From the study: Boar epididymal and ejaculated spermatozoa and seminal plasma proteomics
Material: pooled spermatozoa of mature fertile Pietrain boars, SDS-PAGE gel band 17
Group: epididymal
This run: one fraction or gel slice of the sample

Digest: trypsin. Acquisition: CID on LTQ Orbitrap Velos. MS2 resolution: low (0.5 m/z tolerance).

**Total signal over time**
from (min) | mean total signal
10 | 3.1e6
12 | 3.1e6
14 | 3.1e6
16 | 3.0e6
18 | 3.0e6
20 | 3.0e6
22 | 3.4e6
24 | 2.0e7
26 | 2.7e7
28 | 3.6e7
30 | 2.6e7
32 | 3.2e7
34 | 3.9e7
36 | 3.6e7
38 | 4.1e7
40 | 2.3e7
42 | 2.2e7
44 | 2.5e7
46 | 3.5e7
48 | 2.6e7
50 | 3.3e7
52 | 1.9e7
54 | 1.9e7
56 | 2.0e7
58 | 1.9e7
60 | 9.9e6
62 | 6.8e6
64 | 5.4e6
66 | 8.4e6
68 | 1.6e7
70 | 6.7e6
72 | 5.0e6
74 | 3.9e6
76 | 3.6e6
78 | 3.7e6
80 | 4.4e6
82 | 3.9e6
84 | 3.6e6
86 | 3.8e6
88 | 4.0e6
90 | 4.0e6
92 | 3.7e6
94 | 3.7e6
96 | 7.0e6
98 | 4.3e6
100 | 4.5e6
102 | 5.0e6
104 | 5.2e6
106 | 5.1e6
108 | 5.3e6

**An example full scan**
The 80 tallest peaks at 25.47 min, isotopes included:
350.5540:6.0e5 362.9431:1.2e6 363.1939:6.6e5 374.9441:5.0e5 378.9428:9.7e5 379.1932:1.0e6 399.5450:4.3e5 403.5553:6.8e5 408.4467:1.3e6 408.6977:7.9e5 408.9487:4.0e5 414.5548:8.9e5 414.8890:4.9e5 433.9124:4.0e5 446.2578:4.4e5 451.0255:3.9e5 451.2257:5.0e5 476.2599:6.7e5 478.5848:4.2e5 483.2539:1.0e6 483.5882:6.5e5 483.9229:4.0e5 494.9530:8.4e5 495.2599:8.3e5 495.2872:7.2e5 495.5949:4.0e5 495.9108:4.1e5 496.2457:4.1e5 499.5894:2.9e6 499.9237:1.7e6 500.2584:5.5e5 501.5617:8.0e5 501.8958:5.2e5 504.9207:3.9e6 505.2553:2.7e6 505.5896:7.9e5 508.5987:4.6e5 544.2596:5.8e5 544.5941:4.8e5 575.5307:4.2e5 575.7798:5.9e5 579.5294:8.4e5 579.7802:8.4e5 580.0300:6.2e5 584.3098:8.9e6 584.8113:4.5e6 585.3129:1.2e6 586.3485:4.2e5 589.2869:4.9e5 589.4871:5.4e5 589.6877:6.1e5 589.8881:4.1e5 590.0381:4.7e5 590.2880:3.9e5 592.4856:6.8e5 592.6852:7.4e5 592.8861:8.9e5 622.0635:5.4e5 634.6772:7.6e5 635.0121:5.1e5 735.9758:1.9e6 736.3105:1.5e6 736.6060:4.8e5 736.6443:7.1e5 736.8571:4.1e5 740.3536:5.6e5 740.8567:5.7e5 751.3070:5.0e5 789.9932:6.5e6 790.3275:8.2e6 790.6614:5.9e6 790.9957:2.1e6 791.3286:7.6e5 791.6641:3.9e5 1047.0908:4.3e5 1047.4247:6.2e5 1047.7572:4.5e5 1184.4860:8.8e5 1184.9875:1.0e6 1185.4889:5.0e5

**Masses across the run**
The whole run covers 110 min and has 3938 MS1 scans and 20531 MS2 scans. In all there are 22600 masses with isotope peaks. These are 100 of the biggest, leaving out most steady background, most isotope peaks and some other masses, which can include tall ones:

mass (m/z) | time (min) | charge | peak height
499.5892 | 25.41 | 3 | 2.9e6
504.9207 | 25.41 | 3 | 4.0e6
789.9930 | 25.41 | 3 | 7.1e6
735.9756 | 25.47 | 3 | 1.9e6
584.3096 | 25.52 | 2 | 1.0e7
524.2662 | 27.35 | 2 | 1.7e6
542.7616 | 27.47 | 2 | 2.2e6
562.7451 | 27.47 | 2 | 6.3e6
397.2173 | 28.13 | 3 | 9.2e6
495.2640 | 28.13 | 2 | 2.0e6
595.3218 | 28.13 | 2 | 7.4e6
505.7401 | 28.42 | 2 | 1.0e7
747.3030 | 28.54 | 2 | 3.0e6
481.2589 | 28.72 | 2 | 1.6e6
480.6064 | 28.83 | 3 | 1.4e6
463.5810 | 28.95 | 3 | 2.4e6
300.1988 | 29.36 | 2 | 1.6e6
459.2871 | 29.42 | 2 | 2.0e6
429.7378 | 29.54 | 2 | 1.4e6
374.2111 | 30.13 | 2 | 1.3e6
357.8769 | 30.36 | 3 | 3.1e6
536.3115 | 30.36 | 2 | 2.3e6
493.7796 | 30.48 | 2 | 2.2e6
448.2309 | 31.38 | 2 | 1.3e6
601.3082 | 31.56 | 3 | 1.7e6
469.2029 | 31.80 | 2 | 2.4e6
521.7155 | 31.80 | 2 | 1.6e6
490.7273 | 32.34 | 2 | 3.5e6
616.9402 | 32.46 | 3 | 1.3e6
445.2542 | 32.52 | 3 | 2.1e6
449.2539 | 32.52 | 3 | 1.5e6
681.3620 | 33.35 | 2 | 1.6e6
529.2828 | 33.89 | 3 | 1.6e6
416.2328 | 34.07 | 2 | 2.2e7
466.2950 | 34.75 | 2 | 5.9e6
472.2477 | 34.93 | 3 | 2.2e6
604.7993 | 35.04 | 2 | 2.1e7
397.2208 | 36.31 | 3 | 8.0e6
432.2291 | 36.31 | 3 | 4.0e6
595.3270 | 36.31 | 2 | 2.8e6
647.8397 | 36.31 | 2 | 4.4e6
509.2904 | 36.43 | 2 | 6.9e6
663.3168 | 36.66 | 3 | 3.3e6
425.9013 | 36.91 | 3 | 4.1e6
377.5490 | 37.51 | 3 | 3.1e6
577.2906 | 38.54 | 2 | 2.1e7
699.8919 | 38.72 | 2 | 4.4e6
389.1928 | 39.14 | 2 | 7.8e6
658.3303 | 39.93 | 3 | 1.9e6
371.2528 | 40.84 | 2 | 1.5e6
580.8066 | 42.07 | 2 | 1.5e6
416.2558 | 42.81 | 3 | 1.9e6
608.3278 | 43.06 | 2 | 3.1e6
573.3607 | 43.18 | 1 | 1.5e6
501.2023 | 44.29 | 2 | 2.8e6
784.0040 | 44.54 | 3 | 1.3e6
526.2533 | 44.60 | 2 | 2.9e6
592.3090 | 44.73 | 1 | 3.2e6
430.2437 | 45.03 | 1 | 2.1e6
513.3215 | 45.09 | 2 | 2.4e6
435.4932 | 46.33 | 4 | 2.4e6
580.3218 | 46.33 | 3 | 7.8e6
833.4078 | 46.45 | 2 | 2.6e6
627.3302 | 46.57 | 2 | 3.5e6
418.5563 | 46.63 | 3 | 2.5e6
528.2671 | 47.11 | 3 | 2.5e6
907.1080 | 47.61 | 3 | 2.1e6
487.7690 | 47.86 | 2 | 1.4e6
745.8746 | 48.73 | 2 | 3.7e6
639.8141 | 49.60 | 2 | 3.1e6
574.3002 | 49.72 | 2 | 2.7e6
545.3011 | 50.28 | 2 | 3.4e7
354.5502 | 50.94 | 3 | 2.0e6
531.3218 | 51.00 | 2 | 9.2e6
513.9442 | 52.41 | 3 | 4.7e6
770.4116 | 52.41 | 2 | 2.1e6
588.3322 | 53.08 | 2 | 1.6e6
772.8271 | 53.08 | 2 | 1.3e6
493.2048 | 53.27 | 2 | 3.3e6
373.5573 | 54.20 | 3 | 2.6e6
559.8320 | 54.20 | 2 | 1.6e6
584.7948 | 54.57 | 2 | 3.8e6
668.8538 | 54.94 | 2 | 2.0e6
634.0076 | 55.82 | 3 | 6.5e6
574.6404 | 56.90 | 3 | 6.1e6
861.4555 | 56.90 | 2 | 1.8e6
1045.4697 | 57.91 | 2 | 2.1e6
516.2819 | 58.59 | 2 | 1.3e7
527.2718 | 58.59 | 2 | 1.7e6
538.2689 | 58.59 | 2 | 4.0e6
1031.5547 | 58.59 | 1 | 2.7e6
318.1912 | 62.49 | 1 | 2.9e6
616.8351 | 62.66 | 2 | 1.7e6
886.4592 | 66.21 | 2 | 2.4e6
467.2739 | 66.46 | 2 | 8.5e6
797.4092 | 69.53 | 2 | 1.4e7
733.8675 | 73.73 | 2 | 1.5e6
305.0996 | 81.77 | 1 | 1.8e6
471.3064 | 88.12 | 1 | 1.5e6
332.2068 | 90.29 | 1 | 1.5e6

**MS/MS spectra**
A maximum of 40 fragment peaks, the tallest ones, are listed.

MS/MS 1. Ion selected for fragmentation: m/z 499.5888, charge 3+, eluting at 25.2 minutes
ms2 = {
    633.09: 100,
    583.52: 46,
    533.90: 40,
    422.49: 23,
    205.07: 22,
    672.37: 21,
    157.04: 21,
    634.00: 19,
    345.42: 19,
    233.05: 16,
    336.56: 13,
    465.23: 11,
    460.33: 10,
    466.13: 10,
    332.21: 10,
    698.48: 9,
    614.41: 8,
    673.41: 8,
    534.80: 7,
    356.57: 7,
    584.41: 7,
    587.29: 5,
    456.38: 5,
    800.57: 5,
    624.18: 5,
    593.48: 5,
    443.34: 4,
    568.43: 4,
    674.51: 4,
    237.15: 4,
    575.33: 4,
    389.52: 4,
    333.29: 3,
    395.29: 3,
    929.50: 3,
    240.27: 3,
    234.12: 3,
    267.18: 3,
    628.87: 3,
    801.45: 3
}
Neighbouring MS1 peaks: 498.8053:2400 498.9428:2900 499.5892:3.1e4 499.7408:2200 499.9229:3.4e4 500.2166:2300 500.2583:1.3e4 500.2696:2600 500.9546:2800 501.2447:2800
Leading candidate: TMVVHEKPDDLGR
How sure: very high
From: Superoxide dismutase [Cu-Zn] (SOD1, P04178)
Peaks accounted for: y11++ (633.09), y10++ (583.52), y9++ (533.90), y11+++ (422.49), a2 (205.07), y6 (672.37), y1-H2O (157.04), y3 (345.42), b2 (233.05), y6++ (336.56), y8++ (465.23), y4 (460.33), b3 (332.21), y12++ (698.48), y6 isotope (673.41), y8-H2O++ (456.38), y7 (800.57), y4-NH3 (443.34), b5 (568.43), y5 (575.33), y8 (929.50), y7 isotope (801.45)

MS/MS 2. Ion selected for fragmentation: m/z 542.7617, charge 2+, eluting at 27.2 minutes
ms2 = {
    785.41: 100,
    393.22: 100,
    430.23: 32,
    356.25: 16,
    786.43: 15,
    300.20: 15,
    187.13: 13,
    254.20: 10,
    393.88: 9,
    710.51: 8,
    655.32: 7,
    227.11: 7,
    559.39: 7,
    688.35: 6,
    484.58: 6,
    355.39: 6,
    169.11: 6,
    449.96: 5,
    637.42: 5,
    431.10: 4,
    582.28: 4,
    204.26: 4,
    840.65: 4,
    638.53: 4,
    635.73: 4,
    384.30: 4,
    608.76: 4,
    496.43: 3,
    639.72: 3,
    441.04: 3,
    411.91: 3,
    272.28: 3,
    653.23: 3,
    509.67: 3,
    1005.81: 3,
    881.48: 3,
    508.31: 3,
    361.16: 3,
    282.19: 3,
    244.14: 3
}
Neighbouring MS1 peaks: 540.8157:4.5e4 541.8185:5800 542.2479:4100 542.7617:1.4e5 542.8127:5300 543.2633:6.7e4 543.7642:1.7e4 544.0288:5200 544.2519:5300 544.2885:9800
Leading candidate: EGIPEEPEKG
How sure: very high
From: Testis expressed 54 (TEX54, A0A8W4FMD0)
Peaks accounted for: y7 (785.41), y7++ (393.22), y4 (430.23), y7 isotope (786.43), b3 (300.20), b2 (187.13), b6 (655.32), y5 (559.39), y6 (688.35), b2-H2O (169.11), y8++ (449.96), b6-H2O (637.42), y4 isotope (431.10), y2 (204.26), a3 (272.28), b5-H2O (508.31), b3-H2O (282.19)

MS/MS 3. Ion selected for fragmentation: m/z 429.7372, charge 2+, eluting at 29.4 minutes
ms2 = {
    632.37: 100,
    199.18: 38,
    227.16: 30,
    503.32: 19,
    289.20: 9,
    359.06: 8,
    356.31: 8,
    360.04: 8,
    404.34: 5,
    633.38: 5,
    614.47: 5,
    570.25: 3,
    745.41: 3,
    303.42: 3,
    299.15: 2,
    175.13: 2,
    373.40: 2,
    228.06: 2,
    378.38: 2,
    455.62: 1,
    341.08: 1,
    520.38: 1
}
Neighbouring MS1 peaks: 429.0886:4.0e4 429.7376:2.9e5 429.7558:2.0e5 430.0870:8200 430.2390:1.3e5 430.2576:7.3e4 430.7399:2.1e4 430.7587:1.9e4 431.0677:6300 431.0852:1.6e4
Leading candidate: LLEVDNR
How sure: very high
From: Cytochrome c oxidase subunit 2 (MT-CO2, P50667)
Peaks accounted for: y5 (632.37), a2 (199.18), b2 (227.16), y4 (503.32), y2 (289.20), b3 (356.31), y3 (404.34), y5 isotope (633.38), y5-H2O (614.47), b5 (570.25), y6 (745.41), y1 (175.13)

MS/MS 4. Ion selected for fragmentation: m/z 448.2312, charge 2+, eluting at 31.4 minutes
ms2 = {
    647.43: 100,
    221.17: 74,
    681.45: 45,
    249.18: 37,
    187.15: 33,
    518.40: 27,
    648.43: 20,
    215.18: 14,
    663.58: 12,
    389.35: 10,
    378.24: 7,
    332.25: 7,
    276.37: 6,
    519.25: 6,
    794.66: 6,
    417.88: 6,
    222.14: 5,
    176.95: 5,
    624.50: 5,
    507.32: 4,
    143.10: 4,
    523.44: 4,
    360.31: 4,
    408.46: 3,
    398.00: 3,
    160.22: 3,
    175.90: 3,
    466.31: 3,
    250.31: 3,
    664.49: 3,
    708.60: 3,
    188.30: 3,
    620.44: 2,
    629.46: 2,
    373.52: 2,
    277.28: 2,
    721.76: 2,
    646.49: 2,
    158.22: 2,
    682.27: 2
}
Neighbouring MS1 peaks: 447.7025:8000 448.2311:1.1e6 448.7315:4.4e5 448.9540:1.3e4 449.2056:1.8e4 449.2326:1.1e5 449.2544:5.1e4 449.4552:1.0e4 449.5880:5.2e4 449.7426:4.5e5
Leading candidate: TFEEITR
How sure: very high
From: Solute carrier family 2, facilitated glucose transporter member 3 (SLC2A3, O62787)
Peaks accounted for: y5 (647.43), a2 (221.17), b2 (249.18), y4 (518.40), y5 isotope (648.43), y3 (389.35), b3 (378.24), y2 (276.37), y4 isotope (519.25), b4 (507.32), b3-H2O (360.31), b5 (620.44), y5-H2O (629.46), y1-NH3 (158.22)

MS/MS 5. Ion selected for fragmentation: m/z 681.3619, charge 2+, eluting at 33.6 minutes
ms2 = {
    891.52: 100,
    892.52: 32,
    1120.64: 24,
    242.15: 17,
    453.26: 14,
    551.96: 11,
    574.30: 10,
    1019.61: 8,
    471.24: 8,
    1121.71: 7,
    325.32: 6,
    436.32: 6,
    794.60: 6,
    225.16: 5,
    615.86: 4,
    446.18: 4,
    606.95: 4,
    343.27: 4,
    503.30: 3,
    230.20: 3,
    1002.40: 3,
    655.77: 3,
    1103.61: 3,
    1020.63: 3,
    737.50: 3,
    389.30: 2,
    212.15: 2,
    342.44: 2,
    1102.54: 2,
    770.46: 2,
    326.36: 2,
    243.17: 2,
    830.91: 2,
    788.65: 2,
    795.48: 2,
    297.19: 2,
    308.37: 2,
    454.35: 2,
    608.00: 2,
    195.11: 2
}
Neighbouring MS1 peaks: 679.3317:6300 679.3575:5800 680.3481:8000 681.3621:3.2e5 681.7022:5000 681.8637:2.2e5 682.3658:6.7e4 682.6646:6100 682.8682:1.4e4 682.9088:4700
Leading candidate: IQTQPGYANTLR
How sure: very high
From: Solute carrier family 25 member 3 (SLC25A3, A0A287BGP7)
Peaks accounted for: y8 (891.52), y8 isotope (892.52), y10 (1120.64), b2 (242.15), b4-H2O (453.26), y10-H2O++ (551.96), y5 (574.30), y9 (1019.61), b4 (471.24), y10 isotope (1121.71), b3-H2O (325.32), y7 (794.60), b2-NH3 (225.16), y11-H2O++ (615.86), b3 (343.27), y4 (503.30), y10-NH3 (1103.61), y9 isotope (1020.63), y6 (737.50), y3 (389.30), y10-H2O (1102.54), b7-H2O (770.46), y7 isotope (795.48)

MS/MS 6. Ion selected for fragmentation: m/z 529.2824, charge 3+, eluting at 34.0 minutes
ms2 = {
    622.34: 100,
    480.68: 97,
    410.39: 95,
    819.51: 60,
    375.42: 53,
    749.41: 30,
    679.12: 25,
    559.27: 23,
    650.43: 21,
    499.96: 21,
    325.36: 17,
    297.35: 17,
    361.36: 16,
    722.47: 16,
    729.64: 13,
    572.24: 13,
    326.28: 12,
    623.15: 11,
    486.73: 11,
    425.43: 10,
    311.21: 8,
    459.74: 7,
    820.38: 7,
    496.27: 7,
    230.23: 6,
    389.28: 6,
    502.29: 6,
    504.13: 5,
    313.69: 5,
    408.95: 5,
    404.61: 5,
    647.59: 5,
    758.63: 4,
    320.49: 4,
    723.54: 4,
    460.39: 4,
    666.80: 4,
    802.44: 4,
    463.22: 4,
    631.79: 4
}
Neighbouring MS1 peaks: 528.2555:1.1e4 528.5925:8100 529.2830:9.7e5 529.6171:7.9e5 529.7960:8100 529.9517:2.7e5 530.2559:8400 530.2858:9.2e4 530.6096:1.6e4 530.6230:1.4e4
Leading candidate: AGTITSHVPYGINQK
How sure: very high
From: Cytosolic 5'-nucleotidase 1B (LOC100516797, A0A4X1U7R5)
Peaks accounted for: y11++ (622.34), y7++ (410.39), y7 (819.51), b8-H2O++ (375.42), y12++ (679.12), y5 (559.27), b7-H2O (650.43), b4-H2O (325.36), y6 (722.47), y13++ (729.64), y10++ (572.24), y13+++ (486.73), y8++ (459.74), y7 isotope (820.38), b3 (230.23), y3 (389.28), y4 (502.29), y6 isotope (723.54), y7-NH3 (802.44)

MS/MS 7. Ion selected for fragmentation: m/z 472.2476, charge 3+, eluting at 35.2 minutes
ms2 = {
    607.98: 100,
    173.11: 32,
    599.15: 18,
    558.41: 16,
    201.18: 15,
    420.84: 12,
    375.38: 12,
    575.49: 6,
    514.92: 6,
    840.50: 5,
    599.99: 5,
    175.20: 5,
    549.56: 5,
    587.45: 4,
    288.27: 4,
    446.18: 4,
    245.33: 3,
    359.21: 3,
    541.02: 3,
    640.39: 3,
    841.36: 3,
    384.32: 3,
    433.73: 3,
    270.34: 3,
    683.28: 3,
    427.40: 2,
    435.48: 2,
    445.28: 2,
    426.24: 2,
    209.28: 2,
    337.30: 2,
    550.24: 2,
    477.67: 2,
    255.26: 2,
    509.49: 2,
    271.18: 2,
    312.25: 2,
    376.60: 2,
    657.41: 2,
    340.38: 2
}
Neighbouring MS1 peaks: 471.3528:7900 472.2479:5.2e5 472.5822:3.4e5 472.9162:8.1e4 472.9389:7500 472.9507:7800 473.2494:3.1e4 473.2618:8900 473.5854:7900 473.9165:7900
Leading candidate: SLVSHSNDLSSLR
How sure: very high
From: Sperm acrosome associated 9 (A0A4X1T5H9)
Peaks accounted for: y11++ (607.98), a2 (173.11), y11-H2O++ (599.15), y10++ or y5-NH3 (558.41), b2 (201.18), b8++ (420.84), y3 (375.38), y5 (575.49), y9++ (514.92), b8 (840.50), y1 (175.20), y2 (288.27), b8 isotope (841.36), y2-H2O (270.34), y4-NH3 (445.28)

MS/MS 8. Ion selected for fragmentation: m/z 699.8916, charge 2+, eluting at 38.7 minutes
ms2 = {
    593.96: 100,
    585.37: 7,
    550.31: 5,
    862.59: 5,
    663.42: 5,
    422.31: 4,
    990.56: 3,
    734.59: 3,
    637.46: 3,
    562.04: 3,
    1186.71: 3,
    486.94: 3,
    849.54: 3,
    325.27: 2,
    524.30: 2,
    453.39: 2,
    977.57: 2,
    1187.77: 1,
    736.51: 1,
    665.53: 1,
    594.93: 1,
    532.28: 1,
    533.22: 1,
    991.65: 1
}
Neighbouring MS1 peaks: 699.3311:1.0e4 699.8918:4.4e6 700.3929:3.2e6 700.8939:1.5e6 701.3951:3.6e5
Leading candidate: VIPVQQAIQM(ox)QK
How sure: very high
From: Uncharacterized protein (A0A8D0JYD7)
Peaks accounted for: y10++ (593.96), y4 (550.31), y7 (862.59), y5 (663.42), y3 (422.31), y8 (990.56), y6 (734.59), a6 (637.46), y10 (1186.71), b8 (849.54), y10 isotope (1187.77), b7 (736.51), b6 (665.53), y4-H2O (532.28), y8 isotope (991.65)

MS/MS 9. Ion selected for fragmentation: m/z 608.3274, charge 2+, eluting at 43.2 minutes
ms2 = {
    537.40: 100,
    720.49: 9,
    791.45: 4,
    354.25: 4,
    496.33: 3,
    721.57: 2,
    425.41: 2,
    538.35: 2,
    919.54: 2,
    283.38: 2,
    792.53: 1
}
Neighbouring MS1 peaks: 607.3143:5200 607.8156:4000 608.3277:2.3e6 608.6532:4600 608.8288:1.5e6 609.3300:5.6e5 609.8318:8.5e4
Leading candidate: AAPGGAAPTIFSR
How sure: high
From: Histidine triad nucleotide binding protein 2 (HINT2, A0A4X1VTQ0)
Peaks accounted for: y11++ (537.40), y6 (720.49), y7 (791.45), b5 (354.25), b7 (496.33), y6 isotope (721.57), b6 (425.41), y9 (919.54), y7 isotope (792.53)

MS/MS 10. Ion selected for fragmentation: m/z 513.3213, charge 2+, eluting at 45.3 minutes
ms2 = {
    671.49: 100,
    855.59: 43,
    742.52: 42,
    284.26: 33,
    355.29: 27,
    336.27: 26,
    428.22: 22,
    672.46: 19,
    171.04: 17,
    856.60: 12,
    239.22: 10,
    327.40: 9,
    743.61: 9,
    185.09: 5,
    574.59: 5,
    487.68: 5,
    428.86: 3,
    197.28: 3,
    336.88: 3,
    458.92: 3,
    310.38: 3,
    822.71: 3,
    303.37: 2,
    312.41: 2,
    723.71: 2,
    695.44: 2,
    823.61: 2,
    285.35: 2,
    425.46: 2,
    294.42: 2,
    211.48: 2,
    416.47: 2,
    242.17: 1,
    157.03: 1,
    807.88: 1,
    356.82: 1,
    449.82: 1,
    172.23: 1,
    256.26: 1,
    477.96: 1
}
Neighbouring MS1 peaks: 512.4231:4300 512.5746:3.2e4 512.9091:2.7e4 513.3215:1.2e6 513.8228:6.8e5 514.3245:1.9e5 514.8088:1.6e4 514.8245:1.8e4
Leading candidate: AVIAPSALVGK
How sure: very high
From: NADH dehydrogenase [ubiquinone] 1 beta subcomplex subunit 11, mitochondrial (NDUFB11, A0A8D0MYP2)
Peaks accounted for: y7 (671.49), y9 (855.59), y8 (742.52), b3 (284.26), b4 (355.29), y7++ (336.27), y9++ (428.22), y7 isotope (672.46), b2 (171.04), y9 isotope (856.60), a4 or y7-H2O++ (327.40), y8 isotope (743.61), y6 (574.59), b9 (822.71), y3 (303.37), b8 (723.71), a8 (695.44)

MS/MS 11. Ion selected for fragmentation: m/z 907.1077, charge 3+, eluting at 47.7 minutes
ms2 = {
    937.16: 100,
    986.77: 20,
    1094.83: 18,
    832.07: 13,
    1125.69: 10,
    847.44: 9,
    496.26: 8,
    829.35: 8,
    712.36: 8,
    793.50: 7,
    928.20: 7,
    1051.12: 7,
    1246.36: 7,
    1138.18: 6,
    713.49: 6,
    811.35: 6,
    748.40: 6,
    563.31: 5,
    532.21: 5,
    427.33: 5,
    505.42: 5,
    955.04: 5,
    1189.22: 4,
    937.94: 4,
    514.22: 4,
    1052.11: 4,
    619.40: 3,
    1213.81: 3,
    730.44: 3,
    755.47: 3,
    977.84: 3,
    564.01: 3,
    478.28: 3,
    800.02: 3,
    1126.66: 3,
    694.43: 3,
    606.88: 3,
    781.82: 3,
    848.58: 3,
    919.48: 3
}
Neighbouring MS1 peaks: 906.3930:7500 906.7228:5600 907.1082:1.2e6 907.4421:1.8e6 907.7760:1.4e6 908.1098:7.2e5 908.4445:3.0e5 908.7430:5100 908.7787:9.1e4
Leading candidate: EVDTSSEVPITTM(ox)TSPVSSHITATGR
How sure: very high
From: Acrosin-binding protein (ACRBP, Q29016)
Peaks accounted for: y18++ (937.16), y19++ (986.77), y21++ (1094.83), y16++ (832.07), y11 (1125.69), b8 (847.44), b8-H2O (829.35), y20++ (1051.12), y24++ (1246.36), y22++ (1138.18), b7 (748.40), b5 (532.21), b4-H2O (427.33), y5 (505.42), b6 (619.40), y7 (755.47), y11 isotope (1126.66), y12++ (606.88), b8 isotope (848.58)

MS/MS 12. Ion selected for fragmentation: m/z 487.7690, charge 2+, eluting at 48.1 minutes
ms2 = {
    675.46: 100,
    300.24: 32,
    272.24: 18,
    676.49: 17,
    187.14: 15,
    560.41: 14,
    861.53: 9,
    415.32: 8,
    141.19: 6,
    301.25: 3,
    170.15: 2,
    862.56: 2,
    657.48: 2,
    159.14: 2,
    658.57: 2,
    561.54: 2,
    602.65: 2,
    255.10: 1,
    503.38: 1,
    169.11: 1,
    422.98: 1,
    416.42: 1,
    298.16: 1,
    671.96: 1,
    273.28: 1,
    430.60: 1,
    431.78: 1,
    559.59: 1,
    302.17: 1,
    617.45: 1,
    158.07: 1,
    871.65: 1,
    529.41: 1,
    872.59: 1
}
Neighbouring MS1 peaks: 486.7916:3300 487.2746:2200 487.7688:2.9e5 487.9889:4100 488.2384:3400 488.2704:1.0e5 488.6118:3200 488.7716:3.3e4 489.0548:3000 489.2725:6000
Leading candidate: LWDGSGVIK
How sure: very high
From: Amine oxidase (IL4I1, A0A8D0TQD1)
Peaks accounted for: y7 (675.46), b2 (300.24), a2 (272.24), y7 isotope (676.49), y6 (560.41), y8 (861.53), b3 (415.32), y8 isotope (862.56), y7-H2O (657.48), Imm-W (159.14), y6 isotope (561.54)

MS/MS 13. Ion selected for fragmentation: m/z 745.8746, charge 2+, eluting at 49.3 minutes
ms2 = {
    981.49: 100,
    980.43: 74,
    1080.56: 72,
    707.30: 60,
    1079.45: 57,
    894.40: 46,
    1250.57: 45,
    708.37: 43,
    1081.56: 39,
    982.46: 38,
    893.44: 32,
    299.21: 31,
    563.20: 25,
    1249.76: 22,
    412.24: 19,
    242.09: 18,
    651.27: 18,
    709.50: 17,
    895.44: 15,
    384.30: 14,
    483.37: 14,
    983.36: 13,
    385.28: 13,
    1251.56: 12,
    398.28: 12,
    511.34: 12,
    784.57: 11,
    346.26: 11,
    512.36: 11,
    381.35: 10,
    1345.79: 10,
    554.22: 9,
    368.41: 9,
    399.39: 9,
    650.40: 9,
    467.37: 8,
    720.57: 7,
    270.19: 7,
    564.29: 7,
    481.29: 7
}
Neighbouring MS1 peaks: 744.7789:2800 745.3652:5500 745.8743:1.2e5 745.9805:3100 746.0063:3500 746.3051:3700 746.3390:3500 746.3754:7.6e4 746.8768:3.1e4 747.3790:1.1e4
Leading candidate: LQGIVSWGSGC(cam)AQK
How sure: very high
From: Serine protease 1 (PRSS1, P00760, Bos taurus), a common contaminant
Peaks accounted for: y9 (980.43), y7 (707.30), y10 (1079.45), y8 (893.44), b3 (299.21), y5 (563.20), y12 (1249.76), b4 (412.24), b2 (242.09), a4 (384.30), a5 (483.37), b5 (511.34), b7 (784.57), y3 (346.26), y6 (650.40), y5 isotope (564.29)

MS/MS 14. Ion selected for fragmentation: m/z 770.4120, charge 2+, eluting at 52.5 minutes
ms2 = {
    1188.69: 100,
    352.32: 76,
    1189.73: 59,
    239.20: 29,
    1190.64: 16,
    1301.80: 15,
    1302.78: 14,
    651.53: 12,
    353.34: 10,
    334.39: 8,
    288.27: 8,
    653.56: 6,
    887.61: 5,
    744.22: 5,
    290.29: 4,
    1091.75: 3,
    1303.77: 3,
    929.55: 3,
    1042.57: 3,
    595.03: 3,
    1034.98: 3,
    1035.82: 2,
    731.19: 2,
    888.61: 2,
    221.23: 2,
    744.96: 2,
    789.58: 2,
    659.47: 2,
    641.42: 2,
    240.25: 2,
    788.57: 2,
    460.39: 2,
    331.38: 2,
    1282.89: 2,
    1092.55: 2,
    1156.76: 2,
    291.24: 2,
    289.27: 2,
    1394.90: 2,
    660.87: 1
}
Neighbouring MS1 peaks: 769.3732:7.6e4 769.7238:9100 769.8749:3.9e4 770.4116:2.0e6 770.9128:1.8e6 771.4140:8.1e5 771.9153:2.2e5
Leading candidate: THLPGFVEQAEALK
How sure: very high
From: Peroxiredoxin-5 (PRDX5, A0A8D1M4N8)
Peaks accounted for: y11 (1188.69), b3 (352.32), y11 isotope (1189.73), b2 (239.20), y12 (1301.80), y12 isotope (1302.78), y12++ (651.53), b3 isotope (353.34), b3-H2O (334.39), b6 (653.56), y8 (887.61), y10 (1091.75), y11++ (595.03), y8 isotope (888.61), b2-H2O (221.23), y6 (659.47), y7 (788.57), y4 (460.39), y3 (331.38)

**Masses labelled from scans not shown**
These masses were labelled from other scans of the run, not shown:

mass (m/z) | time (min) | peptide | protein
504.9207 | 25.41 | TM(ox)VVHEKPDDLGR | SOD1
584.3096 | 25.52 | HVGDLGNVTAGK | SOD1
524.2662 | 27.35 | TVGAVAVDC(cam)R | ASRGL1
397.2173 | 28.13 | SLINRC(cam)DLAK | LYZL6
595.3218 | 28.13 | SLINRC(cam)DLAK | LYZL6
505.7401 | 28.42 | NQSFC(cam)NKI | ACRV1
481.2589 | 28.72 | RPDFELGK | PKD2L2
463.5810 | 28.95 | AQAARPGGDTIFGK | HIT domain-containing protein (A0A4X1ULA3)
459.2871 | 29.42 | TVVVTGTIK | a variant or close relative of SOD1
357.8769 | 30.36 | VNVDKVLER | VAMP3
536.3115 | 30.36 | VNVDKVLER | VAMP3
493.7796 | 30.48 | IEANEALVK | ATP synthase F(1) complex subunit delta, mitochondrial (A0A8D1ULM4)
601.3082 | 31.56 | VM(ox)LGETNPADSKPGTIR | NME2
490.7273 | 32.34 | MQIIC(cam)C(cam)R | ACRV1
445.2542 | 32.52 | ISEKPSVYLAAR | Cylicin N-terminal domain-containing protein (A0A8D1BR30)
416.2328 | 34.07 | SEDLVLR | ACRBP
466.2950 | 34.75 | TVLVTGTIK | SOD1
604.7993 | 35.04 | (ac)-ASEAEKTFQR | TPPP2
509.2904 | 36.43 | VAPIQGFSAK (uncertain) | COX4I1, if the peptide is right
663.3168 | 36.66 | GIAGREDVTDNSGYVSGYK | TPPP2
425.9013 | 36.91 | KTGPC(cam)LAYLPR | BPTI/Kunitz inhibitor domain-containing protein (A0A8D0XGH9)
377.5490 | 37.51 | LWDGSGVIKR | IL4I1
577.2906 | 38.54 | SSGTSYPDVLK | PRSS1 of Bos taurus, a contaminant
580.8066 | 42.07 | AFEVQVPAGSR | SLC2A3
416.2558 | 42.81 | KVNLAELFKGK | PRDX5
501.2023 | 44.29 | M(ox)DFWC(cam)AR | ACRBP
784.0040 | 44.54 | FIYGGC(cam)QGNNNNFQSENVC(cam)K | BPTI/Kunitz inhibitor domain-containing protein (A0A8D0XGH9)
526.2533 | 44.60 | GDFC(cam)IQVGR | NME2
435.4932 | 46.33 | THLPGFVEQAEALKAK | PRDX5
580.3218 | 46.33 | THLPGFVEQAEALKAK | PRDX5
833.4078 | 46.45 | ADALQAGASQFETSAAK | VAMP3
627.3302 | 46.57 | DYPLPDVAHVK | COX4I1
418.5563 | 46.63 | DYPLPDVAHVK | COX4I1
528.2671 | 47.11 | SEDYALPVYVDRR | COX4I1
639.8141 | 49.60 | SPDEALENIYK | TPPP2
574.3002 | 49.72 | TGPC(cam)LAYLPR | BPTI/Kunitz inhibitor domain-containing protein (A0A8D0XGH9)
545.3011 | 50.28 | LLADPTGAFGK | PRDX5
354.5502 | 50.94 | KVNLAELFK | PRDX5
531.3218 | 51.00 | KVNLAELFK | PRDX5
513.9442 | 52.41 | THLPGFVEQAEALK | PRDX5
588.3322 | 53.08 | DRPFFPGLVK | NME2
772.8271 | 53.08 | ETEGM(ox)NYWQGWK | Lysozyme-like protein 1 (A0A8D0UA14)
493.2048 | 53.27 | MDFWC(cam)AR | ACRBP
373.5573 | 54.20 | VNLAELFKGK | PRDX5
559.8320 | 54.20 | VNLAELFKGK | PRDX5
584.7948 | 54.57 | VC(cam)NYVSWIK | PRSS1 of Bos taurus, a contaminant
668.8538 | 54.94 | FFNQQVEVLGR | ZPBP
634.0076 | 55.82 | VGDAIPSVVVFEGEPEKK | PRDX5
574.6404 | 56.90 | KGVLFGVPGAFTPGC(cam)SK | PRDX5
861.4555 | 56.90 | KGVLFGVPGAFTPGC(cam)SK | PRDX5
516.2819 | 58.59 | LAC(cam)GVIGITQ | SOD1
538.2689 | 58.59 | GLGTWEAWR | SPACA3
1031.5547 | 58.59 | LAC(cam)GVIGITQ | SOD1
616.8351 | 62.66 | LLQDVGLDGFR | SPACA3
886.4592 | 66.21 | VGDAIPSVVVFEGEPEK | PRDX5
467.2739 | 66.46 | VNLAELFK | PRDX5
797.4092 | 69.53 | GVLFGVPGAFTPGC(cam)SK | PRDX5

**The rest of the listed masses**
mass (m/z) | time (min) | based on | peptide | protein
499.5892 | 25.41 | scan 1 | TMVVHEKPDDLGR | SOD1
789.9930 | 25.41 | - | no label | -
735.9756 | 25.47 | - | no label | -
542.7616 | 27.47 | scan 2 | EGIPEEPEKG | TEX54
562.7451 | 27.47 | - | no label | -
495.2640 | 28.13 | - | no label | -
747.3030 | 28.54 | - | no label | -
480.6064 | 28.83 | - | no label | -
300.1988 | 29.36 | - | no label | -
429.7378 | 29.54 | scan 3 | LLEVDNR | MT-CO2
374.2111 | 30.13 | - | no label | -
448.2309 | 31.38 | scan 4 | TFEEITR | SLC2A3
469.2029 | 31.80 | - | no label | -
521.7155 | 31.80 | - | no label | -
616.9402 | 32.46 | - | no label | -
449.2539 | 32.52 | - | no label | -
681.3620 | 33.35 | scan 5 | IQTQPGYANTLR | SLC25A3
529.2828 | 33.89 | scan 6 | AGTITSHVPYGINQK | Cytosolic 5'-nucleotidase 1B (A0A4X1U7R5)
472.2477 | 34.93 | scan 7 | SLVSHSNDLSSLR | Sperm acrosome associated 9 (A0A4X1T5H9)
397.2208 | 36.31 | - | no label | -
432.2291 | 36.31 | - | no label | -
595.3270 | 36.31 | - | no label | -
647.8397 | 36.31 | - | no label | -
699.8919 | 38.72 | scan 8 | VIPVQQAIQM(ox)QK | Uncharacterized protein (A0A8D0JYD7)
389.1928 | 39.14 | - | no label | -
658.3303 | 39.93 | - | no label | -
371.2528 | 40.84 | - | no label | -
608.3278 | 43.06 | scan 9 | AAPGGAAPTIFSR | HINT2
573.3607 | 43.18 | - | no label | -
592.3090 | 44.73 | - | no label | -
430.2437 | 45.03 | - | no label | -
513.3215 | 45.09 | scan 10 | AVIAPSALVGK | NDUFB11
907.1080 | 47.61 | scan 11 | EVDTSSEVPITTM(ox)TSPVSSHITATGR | ACRBP
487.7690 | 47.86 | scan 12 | LWDGSGVIK | IL4I1
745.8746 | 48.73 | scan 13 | LQGIVSWGSGC(cam)AQK | PRSS1 of Bos taurus, a contaminant
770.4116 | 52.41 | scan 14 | THLPGFVEQAEALK | PRDX5
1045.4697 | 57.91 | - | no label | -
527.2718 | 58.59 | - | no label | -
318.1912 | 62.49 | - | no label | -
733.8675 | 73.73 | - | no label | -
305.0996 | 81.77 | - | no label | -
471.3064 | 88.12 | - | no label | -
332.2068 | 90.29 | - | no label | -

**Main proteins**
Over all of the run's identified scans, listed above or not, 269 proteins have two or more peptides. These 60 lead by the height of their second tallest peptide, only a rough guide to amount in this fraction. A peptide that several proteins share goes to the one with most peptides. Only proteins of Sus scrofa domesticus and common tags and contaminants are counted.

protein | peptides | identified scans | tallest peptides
Peroxiredoxin-5 (PRDX5, A0A8D1M4N8) | 28 | 645 | 3.4e7 1.4e7 1.2e7
Superoxide dismutase [Cu-Zn] (SOD1, P04178) | 13 | 112 | 1.3e7 1.0e7 5.9e6
Serine protease 1 (PRSS1, P00760, Bos taurus), a common contaminant | 11 | 82 | 2.1e7 3.8e6 3.7e6
Cytochrome c oxidase subunit 4 (COX4I1, A0A5G2QPD2) | 15 | 120 | 6.9e6 3.5e6 2.5e6
Acrosomal vesicle protein 1 (ACRV1, D3K5J6) | 6 | 40 | 1.0e7 3.5e6 4.1e5
Acrosin-binding protein (ACRBP, Q29016) | 33 | 236 | 2.2e7 3.3e6 2.1e6
Tubulin polymerization promoting protein family member 2 (TPPP2, A0A8D0QLY7) | 18 | 188 | 2.1e7 3.3e6 3.1e6
Nucleoside diphosphate kinase B (NME2, Q2EN76) | 15 | 103 | 4.3e6 3.2e6 2.9e6
Vesicle associated membrane protein 3 (VAMP3, A0A287BEC7) | 10 | 104 | 4.4e6 3.1e6 2.6e6
BPTI/Kunitz inhibitor domain-containing protein (A0A8D0XGH9) | 12 | 101 | 4.1e6 2.7e6 1.3e6
Sperm acrosome membrane-associated protein 3 (SPACA3, A0A8D0NQ40) | 9 | 53 | 4.0e6 1.7e6 4.9e5
Amine oxidase (IL4I1, A0A8D0TQD1) | 20 | 87 | 3.1e6 1.4e6 9.2e5
Lysozyme-like protein 1 (LOC100517051, A0A8D0UA14) | 8 | 66 | 1.3e6 1.3e6 8.0e5
Solute carrier family 2, facilitated glucose transporter member 3 (SLC2A3, O62787) | 5 | 26 | 1.5e6 1.3e6 1.3e5
Isoaspartyl peptidase/L-asparaginase (ASRGL1, A0A4X1VGM4) | 8 | 33 | 1.7e6 1.0e6 8.1e5
Testis expressed 54 (TEX54, A0A8W4FMD0) | 7 | 29 | 2.2e6 1.0e6 3.5e5
cAMP-dependent protein kinase type II-alpha regulatory subunit (PRKAR2A, C1PIG4) | 9 | 26 | 1.1e6 9.7e5 1.8e5
Sperm acrosome associated 9 (A0A4X1T5H9) | 5 | 47 | 2.2e6 9.4e5 5.0e5
HIT domain-containing protein (A0A4X1ULA3) | 3 | 32 | 2.4e6 9.3e5 6.4e5
Lactadherin (MFGE8, P79385) | 14 | 48 | 1.1e6 9.1e5 5.7e5
ADP/ATP translocase (SLC25A31, F1RRA6) | 13 | 34 | 1.2e6 8.9e5 5.7e5
Zona pellucida-binding protein 1 (ZPBP, Q29108) | 9 | 34 | 2.0e6 8.9e5 4.5e5
NADH dehydrogenase [ubiquinone] 1 alpha subcomplex subunit 7 (NDUFA7, A0A8W4F7N8) | 7 | 29 | 1.1e6 8.4e5 7.6e5
Cytochrome c (CYCS, P62895) | 11 | 55 | 1.1e6 7.8e5 5.4e5
ATP synthase F(1) complex subunit alpha, mitochondrial (ATP5F1A, P80021) | 12 | 33 | 9.8e5 7.7e5 3.2e5
Cytosolic 5'-nucleotidase 1B (LOC100516797, A0A4X1U7R5) | 6 | 26 | 1.6e6 7.5e5 6.4e5
Single-stranded DNA-binding protein, mitochondrial (SSBP1, A0A8D0RKF5) | 6 | 23 | 7.6e5 7.5e5 3.6e5
Parkinson disease protein 7 homolog (PARK7, Q0R678) | 8 | 29 | 8.0e5 7.0e5 6.3e5
Cylicin N-terminal domain-containing protein (A0A8D1BR30) | 4 | 29 | 2.1e6 6.9e5 3.4e5
NADH dehydrogenase [ubiquinone] 1 alpha subcomplex subunit 12 (NDUFA12, A0A4X1SJF2) | 12 | 49 | 8.8e5 6.8e5 5.9e5
Polycystin-2-like protein 2 (PKD2L2, I3LK18) | 7 | 24 | 1.6e6 6.3e5 4.3e5
Phosphoglycerate mutase (PGAM2, B5KJG2) | 9 | 38 | 1.1e6 6.2e5 4.2e5
Protein MENT (C4H1orf56, A0A8D0XNL4) | 10 | 54 | 1.3e6 5.6e5 3.8e5
Heat shock 70 kDa protein 1-like (HSPA1L, A5A8V7) | 14 | 47 | 1.0e6 5.5e5 1.4e5
14 kDa phosphohistidine phosphatase (PHPT1, P59083) | 6 | 29 | 1.1e6 5.4e5 2.4e5
Izumo sperm-egg fusion protein 4 (A0A4X1VNQ0) | 6 | 27 | 5.9e5 5.3e5 3.9e5
L-lactate dehydrogenase C chain (LDHC, Q9TSX5) | 8 | 23 | 6.9e5 5.3e5 3.0e5
MICOS complex subunit (APOO, A0A8D1MC70) | 7 | 29 | 1.1e6 4.9e5 4.5e5
Lysozyme like 6 (LYZL6, A0A8D0MBH6) | 6 | 30 | 9.2e6 4.8e5 4.5e5
RAB2A, member RAS oncogene family (RAB2A, A0A0B8RSC2) | 12 | 70 | 9.2e5 4.7e5 4.0e5
cAMP-dependent protein kinase catalytic subunit alpha (PRKACA, P36887) | 12 | 43 | 1.0e6 4.7e5 2.1e5
Leucine zipper protein 2 (LUZP2, A0A8D0WZU1) | 6 | 11 | 4.5e5 4.5e5 1.1e5
FUN14 domain-containing protein 2 (FUNDC2, Q864V5) | 5 | 23 | 6.9e5 4.3e5 2.2e5
ATP synthase F(1) complex subunit delta, mitochondrial (A0A8D1ULM4) | 3 | 15 | 2.2e6 4.3e5 1.7e5
ATP synthase subunit gamma (ATP5C1, A0A0B8RW24) | 7 | 27 | 5.0e5 4.0e5 3.0e5
Calcium-binding tyrosine phosphorylation-regulated protein (CABYR, A0A8D1GE00) | 3 | 6 | 4.2e5 4.0e5 2.7e4
Programmed cell death protein 5 (A0A480JQZ3) | 6 | 28 | 6.0e5 3.9e5 3.4e5
Transmembrane protein 190 (TMEM190, A0A8D1UJD2) | 5 | 19 | 7.0e5 3.8e5 6.5e4
T-complex protein 1 subunit theta (A0A480YFM9) | 13 | 35 | 3.9e5 3.6e5 3.4e5
Speriolin (A0A8D0NCJ6) | 7 | 28 | 4.2e5 3.6e5 1.6e5
L-lactate dehydrogenase (LDHAL6B, A0A0K0KW08) | 6 | 15 | 5.1e5 3.5e5 3.1e5
Enoyl-CoA hydratase, mitochondrial (ECHS1, A0A287AA21) | 4 | 12 | 3.7e5 3.3e5 9.0e4
Histidine triad nucleotide binding protein 2 (HINT2, A0A4X1VTQ0) | 3 | 11 | 3.1e6 3.2e5 0
Elongin-B (A0A8D1YA43) | 8 | 29 | 4.1e5 3.1e5 3.0e5
Acrosin (ACR, P08001) | 10 | 46 | 3.5e5 3.0e5 1.4e5
UPAR/Ly6 domain-containing protein (A0A8D2C2K2) | 3 | 19 | 3.8e5 3.0e5 1.6e5
NADH dehydrogenase [ubiquinone] 1 alpha subcomplex subunit 13 (A0A4X1U4M8) | 12 | 42 | 4.5e5 2.9e5 2.7e5
Cytochrome c oxidase subunit 5B, mitochondrial (COX5B, Q5S3G4) | 6 | 34 | 4.2e5 2.9e5 2.3e5
Epididymal sperm-binding protein 1 (ELSPBP1, Q7YR83) | 8 | 30 | 3.8e5 2.9e5 1.6e5
T-complex protein 1 subunit gamma (A0A480WDC3) | 7 | 24 | 4.5e5 2.9e5 6.7e4